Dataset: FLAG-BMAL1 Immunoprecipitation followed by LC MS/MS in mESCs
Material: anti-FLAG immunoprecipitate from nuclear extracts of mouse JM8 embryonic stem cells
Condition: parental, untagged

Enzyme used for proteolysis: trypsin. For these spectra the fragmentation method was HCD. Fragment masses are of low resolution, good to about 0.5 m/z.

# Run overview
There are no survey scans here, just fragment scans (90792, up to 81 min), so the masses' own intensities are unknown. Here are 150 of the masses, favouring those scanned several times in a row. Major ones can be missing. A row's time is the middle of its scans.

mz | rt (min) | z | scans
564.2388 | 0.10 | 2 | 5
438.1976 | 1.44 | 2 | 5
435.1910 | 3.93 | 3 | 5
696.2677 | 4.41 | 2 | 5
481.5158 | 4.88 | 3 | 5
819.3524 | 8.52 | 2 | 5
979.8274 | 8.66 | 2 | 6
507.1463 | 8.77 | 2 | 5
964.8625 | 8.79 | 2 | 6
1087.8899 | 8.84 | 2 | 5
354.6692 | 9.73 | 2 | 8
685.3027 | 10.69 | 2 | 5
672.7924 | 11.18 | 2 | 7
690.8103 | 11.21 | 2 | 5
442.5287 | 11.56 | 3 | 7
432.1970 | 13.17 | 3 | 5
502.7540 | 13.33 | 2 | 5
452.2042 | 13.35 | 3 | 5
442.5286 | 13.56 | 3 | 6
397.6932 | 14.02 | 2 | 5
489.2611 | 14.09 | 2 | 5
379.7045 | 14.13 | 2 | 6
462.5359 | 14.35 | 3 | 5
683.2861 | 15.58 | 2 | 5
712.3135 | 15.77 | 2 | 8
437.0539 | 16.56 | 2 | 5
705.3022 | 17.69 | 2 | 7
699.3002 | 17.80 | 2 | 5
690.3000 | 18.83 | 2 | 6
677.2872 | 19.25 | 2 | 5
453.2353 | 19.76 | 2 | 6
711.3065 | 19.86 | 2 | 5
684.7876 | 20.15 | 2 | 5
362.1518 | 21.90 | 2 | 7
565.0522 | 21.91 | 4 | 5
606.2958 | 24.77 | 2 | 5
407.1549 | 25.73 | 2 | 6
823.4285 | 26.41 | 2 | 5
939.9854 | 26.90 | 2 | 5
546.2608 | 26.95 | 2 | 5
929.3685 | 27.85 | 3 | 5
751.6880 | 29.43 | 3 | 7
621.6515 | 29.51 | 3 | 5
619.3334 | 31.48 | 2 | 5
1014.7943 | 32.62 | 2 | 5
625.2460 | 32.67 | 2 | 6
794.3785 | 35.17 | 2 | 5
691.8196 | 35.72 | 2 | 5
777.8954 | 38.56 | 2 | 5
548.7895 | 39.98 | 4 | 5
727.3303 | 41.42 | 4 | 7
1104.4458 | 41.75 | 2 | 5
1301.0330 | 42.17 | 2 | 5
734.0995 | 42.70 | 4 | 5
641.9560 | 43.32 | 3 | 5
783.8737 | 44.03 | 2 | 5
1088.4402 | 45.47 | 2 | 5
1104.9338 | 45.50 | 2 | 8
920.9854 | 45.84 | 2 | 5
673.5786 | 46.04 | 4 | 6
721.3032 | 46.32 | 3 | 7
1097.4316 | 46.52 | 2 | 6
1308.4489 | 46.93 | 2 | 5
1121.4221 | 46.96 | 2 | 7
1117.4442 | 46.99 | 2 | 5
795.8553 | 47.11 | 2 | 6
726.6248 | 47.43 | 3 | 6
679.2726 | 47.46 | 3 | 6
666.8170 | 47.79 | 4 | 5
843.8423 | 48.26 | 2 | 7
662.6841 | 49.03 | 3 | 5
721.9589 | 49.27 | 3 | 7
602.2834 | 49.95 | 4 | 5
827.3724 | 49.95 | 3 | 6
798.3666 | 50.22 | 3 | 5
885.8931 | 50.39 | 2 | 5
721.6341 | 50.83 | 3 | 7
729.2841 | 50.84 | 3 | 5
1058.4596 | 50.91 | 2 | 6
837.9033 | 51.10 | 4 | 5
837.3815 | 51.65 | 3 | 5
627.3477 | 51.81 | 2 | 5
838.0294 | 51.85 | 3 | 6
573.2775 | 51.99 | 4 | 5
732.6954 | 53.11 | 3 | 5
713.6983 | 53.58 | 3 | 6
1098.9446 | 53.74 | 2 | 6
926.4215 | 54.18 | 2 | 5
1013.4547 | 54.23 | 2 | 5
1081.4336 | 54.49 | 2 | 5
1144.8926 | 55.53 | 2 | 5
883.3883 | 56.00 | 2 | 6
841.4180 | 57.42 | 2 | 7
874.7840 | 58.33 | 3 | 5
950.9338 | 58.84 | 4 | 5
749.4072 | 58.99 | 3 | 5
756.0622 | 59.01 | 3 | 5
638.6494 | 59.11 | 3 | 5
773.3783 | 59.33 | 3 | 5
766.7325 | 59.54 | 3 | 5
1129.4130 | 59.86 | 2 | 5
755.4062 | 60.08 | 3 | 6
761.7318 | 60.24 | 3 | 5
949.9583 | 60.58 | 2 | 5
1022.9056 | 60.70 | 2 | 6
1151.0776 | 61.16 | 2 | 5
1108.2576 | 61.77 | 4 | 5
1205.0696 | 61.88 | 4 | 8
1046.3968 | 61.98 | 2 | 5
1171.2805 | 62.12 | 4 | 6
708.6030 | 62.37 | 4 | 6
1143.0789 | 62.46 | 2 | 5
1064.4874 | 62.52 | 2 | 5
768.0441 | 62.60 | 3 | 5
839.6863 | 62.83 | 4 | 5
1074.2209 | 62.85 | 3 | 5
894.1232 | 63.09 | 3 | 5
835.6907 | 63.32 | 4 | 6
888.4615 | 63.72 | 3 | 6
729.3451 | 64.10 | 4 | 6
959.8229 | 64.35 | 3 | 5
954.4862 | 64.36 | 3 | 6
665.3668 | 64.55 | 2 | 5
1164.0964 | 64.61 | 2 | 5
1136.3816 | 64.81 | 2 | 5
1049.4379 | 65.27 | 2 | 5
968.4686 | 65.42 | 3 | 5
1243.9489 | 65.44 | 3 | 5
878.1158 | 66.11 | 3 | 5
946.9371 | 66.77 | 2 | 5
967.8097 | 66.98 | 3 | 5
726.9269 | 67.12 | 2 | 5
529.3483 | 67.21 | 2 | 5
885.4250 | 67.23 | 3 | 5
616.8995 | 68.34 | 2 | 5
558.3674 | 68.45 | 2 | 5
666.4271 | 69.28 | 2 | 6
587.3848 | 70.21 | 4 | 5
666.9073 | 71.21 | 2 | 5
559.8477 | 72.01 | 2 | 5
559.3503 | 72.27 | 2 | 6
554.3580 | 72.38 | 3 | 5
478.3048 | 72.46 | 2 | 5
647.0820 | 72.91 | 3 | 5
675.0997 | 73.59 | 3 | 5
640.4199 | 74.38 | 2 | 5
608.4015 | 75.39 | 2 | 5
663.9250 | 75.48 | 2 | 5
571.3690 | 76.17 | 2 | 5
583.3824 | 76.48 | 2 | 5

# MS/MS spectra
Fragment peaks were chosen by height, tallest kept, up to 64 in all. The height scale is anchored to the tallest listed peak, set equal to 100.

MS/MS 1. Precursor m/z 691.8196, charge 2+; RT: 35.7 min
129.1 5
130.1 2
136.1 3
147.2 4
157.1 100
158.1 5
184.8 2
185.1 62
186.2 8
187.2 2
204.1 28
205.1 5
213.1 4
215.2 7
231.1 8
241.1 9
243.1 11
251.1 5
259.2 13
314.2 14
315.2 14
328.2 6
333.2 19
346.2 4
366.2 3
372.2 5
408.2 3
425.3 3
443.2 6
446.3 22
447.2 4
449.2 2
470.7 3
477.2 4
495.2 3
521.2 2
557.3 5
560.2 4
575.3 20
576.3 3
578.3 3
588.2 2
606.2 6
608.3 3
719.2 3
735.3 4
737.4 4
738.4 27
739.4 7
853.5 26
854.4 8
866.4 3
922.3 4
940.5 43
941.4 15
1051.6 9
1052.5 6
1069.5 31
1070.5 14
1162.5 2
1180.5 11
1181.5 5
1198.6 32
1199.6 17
Candidate sequences:
1. ALEESN(+0.98)YELEGK: 98%
Source protein: Keratin, type I cytoskeletal 10 (KRT10, P13645, Homo sapiens) (or a close relative), a common contaminant
Peak identities:
- a2, 157.1
- b2, 185.1
- y8, 940.5
- y10, 1198.6
- y9, 1069.5
- y2, 204.1
- y6, 738.4
- y7, 853.5
- y4, 446.3
- y5, 575.3
- y3, 333.2
- y10 iso1, 1199.6
- y8 iso1, 941.4
- y9 iso1, 1070.5
- y3-H2O, 315.2
- b3, 314.2
- y10-H2O, 1180.5
- y9-H2O, 1051.6
- y7 iso1, 854.4
- y6 iso1, 739.4
- b4, 443.2
- y5-H2O, 557.3
- y1-H2O, 129.1
- y4 iso1, 447.2
- y1, 147.2
- Y immonium, 136.1
- y5 iso1, 576.3
- y8 2+, 470.7
- b4-H2O, 425.3
- b10-NH3, 1162.5

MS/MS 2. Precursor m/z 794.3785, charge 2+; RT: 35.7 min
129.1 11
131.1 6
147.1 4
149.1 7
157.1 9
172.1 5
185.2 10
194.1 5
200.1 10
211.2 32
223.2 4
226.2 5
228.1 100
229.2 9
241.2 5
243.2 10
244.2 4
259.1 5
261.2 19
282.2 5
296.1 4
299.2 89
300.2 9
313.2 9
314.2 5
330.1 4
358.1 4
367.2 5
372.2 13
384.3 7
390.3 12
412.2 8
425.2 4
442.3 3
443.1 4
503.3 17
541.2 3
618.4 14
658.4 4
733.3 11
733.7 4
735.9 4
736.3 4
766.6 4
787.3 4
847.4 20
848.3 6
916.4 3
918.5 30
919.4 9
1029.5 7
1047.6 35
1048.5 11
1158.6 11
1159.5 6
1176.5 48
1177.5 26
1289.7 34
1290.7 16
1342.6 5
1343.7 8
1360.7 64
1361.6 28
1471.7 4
Candidate sequences:
1. VQALEEANN(+0.98)DLENK: 95%
Source protein: Keratin, type I cytoskeletal 9 (KRT9, P35527, Homo sapiens) (or a close relative), a common contaminant
Peak identities:
- b2, 228.1
- b3, 299.2
- y12, 1360.7
- y10, 1176.5
- y9, 1047.6
- y11, 1289.7
- b2-NH3, 211.2
- y8, 918.5
- y12 iso1, 1361.6
- y10 iso1, 1177.5
- y7, 847.4
- y2, 261.2
- y4, 503.3
- y11 iso1, 1290.7
- y5, 618.4
- y3-H2O, 372.2
- y3, 390.3
- y10-H2O, 1158.6
- y9 iso1, 1048.5
- y1-H2O, 129.1
- y6, 733.3
- y2-H2O, 243.2
- a2, 200.1
- y8 iso1, 919.4
- b4, 412.2
- y12-NH3, 1343.7
- a4, 384.3
- y9-H2O, 1029.5
- y7 iso1, 848.3
- b3-NH3, 282.2
- y12-H2O, 1342.6
- y13-NH3, 1471.7
- y1, 147.1
- y13-H2O 2+, 735.9
- b5, 541.2

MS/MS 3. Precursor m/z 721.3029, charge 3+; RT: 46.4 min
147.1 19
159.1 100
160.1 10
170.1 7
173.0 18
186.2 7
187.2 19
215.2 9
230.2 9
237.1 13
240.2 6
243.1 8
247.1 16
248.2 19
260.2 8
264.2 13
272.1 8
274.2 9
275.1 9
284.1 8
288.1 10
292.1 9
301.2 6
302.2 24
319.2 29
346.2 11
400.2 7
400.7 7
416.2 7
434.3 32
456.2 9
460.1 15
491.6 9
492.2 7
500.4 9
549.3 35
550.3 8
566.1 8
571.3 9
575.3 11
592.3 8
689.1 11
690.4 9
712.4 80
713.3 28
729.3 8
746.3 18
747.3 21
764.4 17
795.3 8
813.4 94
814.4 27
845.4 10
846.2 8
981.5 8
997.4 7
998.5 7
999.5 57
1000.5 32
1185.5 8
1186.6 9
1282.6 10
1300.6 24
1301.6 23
Candidate sequences:
1. QYANDNGVDGEWTYDDATK: 99%
Source protein: Immunoglobulin G-binding protein G (spg, P06654, Streptococcus sp.), a common contaminant
Peak identities:
- W immonium, 159.1
- y7, 813.4
- y6, 712.4
- y8, 999.5
- y5, 549.3
- y4, 434.3
- y8 iso1, 1000.5
- y3, 319.2
- y6 iso1, 713.3
- y7 iso1, 814.4
- y11, 1300.6
- y3-NH3, 302.2
- y11 iso1, 1301.6
- y1, 147.1
- y2, 248.2
- b7-NH3, 746.3
- b4-NH3, 460.1
- a2, 264.2
- b5-NH3, 575.3
- b3-NH3, 346.2
- b8-NH3, 845.4
- b2-NH3 or y5 2+, 275.1
- y2-H2O, 230.2
- b2-H2O, 274.2
- b2, 292.1
- y8 2+, 500.4
- y13 2+, 729.3
- y10, 1185.5
- y7-H2O, 795.3
- y5 iso1, 550.3
- b5, 592.3
- y8-H2O, 981.5
- y4-H2O, 416.2
- y3-H2O, 301.2

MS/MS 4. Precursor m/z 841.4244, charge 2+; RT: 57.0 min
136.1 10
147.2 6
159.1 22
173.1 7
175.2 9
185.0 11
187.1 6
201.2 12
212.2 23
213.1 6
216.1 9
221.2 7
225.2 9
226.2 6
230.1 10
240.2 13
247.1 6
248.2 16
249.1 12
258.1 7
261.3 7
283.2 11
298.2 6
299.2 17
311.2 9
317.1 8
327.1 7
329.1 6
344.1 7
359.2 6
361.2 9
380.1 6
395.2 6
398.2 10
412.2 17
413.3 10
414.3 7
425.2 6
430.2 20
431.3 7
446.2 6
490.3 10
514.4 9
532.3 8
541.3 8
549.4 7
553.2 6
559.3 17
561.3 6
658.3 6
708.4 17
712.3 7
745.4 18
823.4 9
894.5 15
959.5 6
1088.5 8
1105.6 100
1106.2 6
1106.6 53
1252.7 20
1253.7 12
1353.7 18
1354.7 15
Candidate sequences:
1. LSQTFPNADFAEITK: 99%
Source protein: Albumin (Alb, P07724)
Peak identities:
- y10, 1105.6
- b4, 430.2
- y11, 1252.7
- y12, 1353.7
- b4-H2O, 412.2
- b5-H2O, 559.3
- y6, 708.4
- y2, 248.2
- y8, 894.5
- y12 iso1, 1354.7
- y11 iso1, 1253.7
- b2, 201.2
- y4, 490.3
- y2-H2O, 230.1
- b3-H2O, 311.2
- y7, 823.4
- y3, 361.2
- y10-NH3, 1088.5
- a2, 173.1
- b4 iso1, 431.3
- a5, 549.4
- b3, 329.1
- y5, 561.3
- y1, 147.2

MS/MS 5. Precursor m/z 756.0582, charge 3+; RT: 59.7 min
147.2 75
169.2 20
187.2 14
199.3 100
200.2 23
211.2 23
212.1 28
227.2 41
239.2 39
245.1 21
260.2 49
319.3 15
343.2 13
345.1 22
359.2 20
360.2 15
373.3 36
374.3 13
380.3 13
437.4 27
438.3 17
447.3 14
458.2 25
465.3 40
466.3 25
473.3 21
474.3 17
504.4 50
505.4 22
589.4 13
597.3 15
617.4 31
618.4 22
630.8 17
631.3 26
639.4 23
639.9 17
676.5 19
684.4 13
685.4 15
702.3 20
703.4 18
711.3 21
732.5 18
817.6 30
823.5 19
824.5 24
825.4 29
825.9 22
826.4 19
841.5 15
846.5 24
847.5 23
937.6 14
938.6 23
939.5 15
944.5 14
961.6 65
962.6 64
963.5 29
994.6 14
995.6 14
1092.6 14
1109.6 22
Candidate sequences:
1. IITHPNFNGN(-17.03)TLDNDIMLIK: 65%
2. something else: 35%
Source protein: Trypsin (P00761, Sus scrofa), a common contaminant, if the peptide is right
Peak identities:
- a2, 199.3
- y1, 147.2
- y8, 961.6
- y4, 504.4
- y2, 260.2
- b2, 227.2
- b4, 465.3
- y3, 373.3
- y5, 617.4
- b15 2+, 825.4
- a4, 437.4
- y7, 846.5
- b17-H2O 2+, 938.6
- y4 iso1, 505.4
- b7, 823.5
- b6, 676.5
- y6, 732.5
- b4-H2O, 447.3
- y8-NH3, 944.5
- y3 2+, 187.2
- b9, 994.6
- b8, 937.6

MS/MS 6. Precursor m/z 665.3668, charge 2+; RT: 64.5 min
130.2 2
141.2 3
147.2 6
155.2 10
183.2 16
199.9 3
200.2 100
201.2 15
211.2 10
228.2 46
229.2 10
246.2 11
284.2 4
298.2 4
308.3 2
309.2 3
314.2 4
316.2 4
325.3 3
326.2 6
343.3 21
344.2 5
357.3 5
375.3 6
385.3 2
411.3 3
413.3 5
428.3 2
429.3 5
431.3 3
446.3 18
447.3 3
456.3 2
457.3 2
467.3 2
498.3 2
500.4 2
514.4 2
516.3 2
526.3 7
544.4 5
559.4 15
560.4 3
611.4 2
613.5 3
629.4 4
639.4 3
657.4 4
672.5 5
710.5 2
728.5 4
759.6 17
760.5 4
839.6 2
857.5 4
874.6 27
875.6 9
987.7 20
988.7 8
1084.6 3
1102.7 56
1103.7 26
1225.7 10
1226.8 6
Candidate sequences:
1. NLDLDSIIAEVK: 99%
Source protein: Keratin, type II cytoskeletal 2 epidermal (KRT2, P35908, Homo sapiens) (or a close relative), a common contaminant
Peak identities:
- a2, 200.2
- y10, 1102.7
- b2, 228.2
- y8, 874.6
- y10 iso1, 1103.7
- b3, 343.3
- y9, 987.7
- y4, 446.3
- y7, 759.6
- y5, 559.4
- y2, 246.2
- b2-NH3, 211.2
- y8 iso1, 875.6
- y9 iso1, 988.7
- y1, 147.2
- b3-NH3, 326.2
- y3, 375.3
- y6, 672.5
- y3-H2O, 357.3
- y4-NH3, 429.3
- y7 iso1, 760.5
- y8-NH3, 857.5
- y5 iso1, 560.4
- b10, 1084.6
- y4 iso1, 447.3
- b3-H2O, 325.3
- b4, 456.3
- y1-NH3, 130.2

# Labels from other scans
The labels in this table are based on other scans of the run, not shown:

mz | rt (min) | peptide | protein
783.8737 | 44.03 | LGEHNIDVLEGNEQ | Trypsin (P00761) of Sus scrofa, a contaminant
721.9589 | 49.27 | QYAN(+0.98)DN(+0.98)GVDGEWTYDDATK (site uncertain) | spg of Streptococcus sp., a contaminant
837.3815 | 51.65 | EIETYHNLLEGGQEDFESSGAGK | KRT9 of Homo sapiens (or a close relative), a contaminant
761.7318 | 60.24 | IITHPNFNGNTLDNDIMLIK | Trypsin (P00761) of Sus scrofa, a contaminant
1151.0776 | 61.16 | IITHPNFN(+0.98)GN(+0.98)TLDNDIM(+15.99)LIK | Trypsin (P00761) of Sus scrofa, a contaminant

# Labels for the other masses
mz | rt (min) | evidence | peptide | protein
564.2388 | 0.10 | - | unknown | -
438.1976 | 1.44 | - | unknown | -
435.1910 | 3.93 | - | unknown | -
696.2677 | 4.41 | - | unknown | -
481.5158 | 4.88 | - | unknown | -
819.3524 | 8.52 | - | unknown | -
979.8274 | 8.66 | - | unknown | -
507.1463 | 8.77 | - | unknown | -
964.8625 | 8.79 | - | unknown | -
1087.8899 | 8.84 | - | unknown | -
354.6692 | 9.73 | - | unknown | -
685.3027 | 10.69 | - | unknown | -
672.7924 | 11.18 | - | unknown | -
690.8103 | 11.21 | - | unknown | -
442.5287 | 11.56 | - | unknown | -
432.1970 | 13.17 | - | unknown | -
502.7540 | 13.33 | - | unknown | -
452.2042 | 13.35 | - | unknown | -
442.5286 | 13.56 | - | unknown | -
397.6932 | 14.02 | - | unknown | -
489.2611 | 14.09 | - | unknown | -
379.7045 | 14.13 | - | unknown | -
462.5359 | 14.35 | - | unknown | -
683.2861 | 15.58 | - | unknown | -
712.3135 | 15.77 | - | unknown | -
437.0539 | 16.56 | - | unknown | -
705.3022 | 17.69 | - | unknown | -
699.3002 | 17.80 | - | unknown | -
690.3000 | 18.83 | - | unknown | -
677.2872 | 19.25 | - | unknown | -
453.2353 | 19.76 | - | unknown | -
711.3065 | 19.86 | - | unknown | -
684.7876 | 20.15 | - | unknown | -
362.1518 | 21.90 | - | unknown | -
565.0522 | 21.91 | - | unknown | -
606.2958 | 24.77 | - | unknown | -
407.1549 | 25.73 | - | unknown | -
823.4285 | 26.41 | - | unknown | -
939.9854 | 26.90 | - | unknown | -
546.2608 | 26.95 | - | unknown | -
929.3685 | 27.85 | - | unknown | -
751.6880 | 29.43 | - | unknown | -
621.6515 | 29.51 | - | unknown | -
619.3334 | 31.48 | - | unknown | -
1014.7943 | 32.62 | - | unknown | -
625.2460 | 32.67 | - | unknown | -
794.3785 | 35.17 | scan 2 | VQALEEANN(+0.98)DLENK | KRT9 of Homo sapiens (or a close relative), a contaminant
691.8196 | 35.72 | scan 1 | ALEESN(+0.98)YELEGK | KRT10 of Homo sapiens (or a close relative), a contaminant
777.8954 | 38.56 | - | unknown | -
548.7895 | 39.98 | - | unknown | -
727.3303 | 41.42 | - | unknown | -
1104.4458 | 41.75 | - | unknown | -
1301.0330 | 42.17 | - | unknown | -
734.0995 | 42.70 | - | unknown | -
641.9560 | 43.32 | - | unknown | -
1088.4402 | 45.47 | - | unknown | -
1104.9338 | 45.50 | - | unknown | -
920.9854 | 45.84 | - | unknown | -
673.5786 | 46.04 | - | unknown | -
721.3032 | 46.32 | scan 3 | QYANDNGVDGEWTYDDATK | spg of Streptococcus sp., a contaminant
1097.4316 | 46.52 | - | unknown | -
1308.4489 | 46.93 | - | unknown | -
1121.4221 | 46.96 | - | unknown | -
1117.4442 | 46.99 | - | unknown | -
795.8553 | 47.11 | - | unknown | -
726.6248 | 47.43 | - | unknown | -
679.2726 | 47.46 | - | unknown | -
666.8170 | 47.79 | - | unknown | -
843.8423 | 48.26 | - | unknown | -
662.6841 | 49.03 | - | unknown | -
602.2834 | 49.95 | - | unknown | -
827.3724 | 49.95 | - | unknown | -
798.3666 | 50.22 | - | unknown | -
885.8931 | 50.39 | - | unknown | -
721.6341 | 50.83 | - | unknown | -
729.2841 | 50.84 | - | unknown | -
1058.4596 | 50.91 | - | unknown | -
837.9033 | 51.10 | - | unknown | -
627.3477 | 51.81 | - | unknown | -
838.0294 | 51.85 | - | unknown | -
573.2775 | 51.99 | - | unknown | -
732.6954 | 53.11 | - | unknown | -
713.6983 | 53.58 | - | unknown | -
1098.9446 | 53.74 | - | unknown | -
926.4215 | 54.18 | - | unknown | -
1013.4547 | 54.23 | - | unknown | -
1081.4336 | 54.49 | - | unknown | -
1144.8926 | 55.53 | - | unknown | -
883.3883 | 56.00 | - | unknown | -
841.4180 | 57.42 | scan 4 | LSQTFPNADFAEITK | Alb
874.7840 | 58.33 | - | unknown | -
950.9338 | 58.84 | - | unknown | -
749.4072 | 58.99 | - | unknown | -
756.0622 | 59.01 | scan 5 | IITHPNFNGN(-17.03)TLDNDIMLIK (uncertain) | Trypsin (P00761) of Sus scrofa, a contaminant, if the peptide is right
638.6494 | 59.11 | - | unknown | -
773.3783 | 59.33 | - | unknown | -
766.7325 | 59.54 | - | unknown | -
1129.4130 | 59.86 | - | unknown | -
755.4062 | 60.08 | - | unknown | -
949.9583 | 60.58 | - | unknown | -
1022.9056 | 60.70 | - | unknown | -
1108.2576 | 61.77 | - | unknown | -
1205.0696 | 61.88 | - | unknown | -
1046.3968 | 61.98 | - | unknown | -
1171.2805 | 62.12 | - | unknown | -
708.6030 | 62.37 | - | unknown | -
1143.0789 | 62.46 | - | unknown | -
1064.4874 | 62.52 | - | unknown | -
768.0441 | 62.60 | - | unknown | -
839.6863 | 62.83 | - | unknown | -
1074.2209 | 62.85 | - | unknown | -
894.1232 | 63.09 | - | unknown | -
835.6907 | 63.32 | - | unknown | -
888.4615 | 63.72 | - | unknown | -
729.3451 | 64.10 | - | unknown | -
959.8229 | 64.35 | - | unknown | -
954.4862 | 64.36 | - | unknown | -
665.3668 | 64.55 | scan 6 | NLDLDSIIAEVK | KRT2 of Homo sapiens (or a close relative), a contaminant
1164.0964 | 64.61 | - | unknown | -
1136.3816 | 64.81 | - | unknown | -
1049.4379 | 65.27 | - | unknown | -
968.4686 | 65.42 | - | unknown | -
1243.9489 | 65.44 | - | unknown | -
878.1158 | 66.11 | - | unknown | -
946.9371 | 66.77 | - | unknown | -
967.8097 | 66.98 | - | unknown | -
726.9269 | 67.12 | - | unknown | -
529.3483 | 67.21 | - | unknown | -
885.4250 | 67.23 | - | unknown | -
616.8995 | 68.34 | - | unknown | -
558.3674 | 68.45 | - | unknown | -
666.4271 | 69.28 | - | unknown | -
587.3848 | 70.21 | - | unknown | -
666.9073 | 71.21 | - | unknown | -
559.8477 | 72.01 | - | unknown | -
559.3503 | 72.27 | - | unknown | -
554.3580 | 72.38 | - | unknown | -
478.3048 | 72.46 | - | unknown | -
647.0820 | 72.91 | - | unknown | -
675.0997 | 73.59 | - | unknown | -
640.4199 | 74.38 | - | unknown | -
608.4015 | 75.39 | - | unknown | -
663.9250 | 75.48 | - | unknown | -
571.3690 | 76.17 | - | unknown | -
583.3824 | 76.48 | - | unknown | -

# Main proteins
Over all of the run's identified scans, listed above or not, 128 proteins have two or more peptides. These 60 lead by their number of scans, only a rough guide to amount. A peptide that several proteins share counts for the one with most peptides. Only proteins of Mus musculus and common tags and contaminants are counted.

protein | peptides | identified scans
Ig gamma-1 chain C region, membrane-bound form (Ighg1, P01869) | 79 | 485
Immunoglobulin G-binding protein G (spg, P06654, Streptococcus sp.), a common contaminant | 90 | 423
Keratin, type II cytoskeletal 1 (KRT1, P04264, Homo sapiens), a common contaminant | 124 | 323
Trypsin (P00761, Sus scrofa), a common contaminant | 40 | 263
Keratin, type I cytoskeletal 9 (KRT9, P35527, Homo sapiens), a common contaminant | 88 | 239
Keratin, type I cytoskeletal 10 (KRT10, P13645, Homo sapiens), a common contaminant | 104 | 229
Keratin, type II cytoskeletal 2 epidermal (KRT2, P35908, Homo sapiens), a common contaminant | 87 | 185
IgE L chain kappa (A0A0D5ZY64) | 29 | 134
Keratin, type I cytoskeletal 14 (KRT14, P02533, Homo sapiens), a common contaminant | 35 | 61
Actin, cytoplasmic 2 (Actg1, P63260) (or a close relative) | 27 | 61
Desmoplakin (Dsp, E9Q557) | 35 | 44
Hornerin (HRNR, Q86YZ3, Homo sapiens), a common contaminant | 20 | 39
Keratin, type II cytoskeletal 5 (KRT5, P13647, Homo sapiens), a common contaminant | 18 | 27
Keratin, type I cytoskeletal 16 (KRT16, P08779, Homo sapiens), a common contaminant | 16 | 27
Keratin, type II cytoskeletal 5 (Krt5, Q922U2), a common contaminant | 12 | 27
Myosin-9 (Myh9, Q8VDD5) | 23 | 26
Desmoglein-1 (DSG1, Q02413, Homo sapiens), a common contaminant | 16 | 26
Keratin, type II cytoskeletal 6A (KRT6A, P02538, Homo sapiens), a common contaminant | 18 | 25
Filaggrin-2 (FLG2, Q5D862, Homo sapiens), a common contaminant | 13 | 22
Junction plakoglobin (Jup, Q02257) | 15 | 19
Heterogeneous nuclear ribonucleoprotein M (Hnrnpm, Q9D0E1) | 14 | 16
Dermcidin (DCD, P81605, Homo sapiens), a common contaminant | 10 | 16
LIM domain and actin-binding protein 1 (Lima1, Q9ERG0) | 11 | 15
Little elongation complex subunit 1 (Ice1, E9Q286) | 12 | 14
Large ribosomal subunit protein eL13 (Rpl13, P47963) | 7 | 12
Probable helicase senataxin (Setx, A2AKX3) | 11 | 11
Unconventional myosin-Ic (Myo1c, Q9WTI7) | 11 | 11
Histone H1.4 (H1-4, P43274) | 8 | 10
Unconventional myosin-Ib (Myo1b, P46735) | 9 | 9
Small ribosomal subunit protein eS6 (Rps6, P62754) | 7 | 9
Keratin, type I cytoskeletal 17 (Krt17, Q9QWL7), a common contaminant | 7 | 8
Protein-glutamine gamma-glutamyltransferase K (Tgm1, Q9JLF6) | 7 | 8
Tropomodulin-3 (Tmod3, Q9JHJ0) | 7 | 8
Anti-dectin-1 15E2 heavy chain (A0A097PUH2) | 6 | 8
Anti-lox-1 15C4 light chain (A0A097PUG4) | 6 | 8
Heterogeneous nuclear ribonucleoprotein F (Hnrnpf, Q9Z2X1) | 4 | 8
RNA polymerase II elongation factor ELL (Ell, O08856) | 7 | 7
Keratin, type II cytoskeletal 2 oral (Krt76, Q3UV17), a common contaminant | 5 | 7
trypsin (Try10, Q792Z1) | 4 | 7
Serine/arginine repetitive matrix protein 2 (Srrm2, Q8BTI8) | 6 | 6
Zinc finger and BTB domain-containing protein 24 (Zbtb24, Q80X44) | 6 | 6
Annexin A2 (Anxa2, P07356) | 6 | 6
Probable ATP-dependent RNA helicase DDX41 (Ddx41, Q91VN6) | 6 | 6
Immunoglobulin heavy constant gamma 2A (Ighg2a, P01865) (or a close relative) | 4 | 6
Large ribosomal subunit protein uL16 (Rpl10, Q6ZWV3) | 4 | 6
Histone H1.1 (H1-1, P43275) | 5 | 5
Histone H1.5 (H1-5, P43276) | 4 | 5
Serine/threonine-protein kinase 38 (Stk38, Q91VJ4) | 4 | 5
RNA-binding protein with multiple splicing 2 (Rbpms2, Q8VC52) | 4 | 5
Large ribosomal subunit protein eL42 (Rpl36a, P83882) | 4 | 5
Endoplasmic reticulum chaperone BiP (Hspa5, P20029) | 4 | 5
Monoclonal 11D8 anti-human butyrylcholinesterase (BChE) heavy chain (A0A0M4KM70) | 4 | 5
Immunoglobulin kappa variable 4-63 (Igkv4-63, A0A0G2JFU6) | 4 | 5
Myosin regulatory light chain 12B (Myl12b, Q3THE2) | 3 | 5
ADP/ATP translocase 2 (Slc25a5, P51881) | 4 | 4
Multiple myeloma tumor-associated protein 2 homolog (Mmtag2, Q99LX5) | 4 | 4
Myosin light polypeptide 6 (Myl6, Q60605) | 4 | 4
Myosin-10 (Myh10, Q61879) | 4 | 4
UAP56-interacting factor (Fyttd1, Q91Z49) | 4 | 4
Dual specificity protein kinase CLK4 (Clk4, O35493) | 4 | 4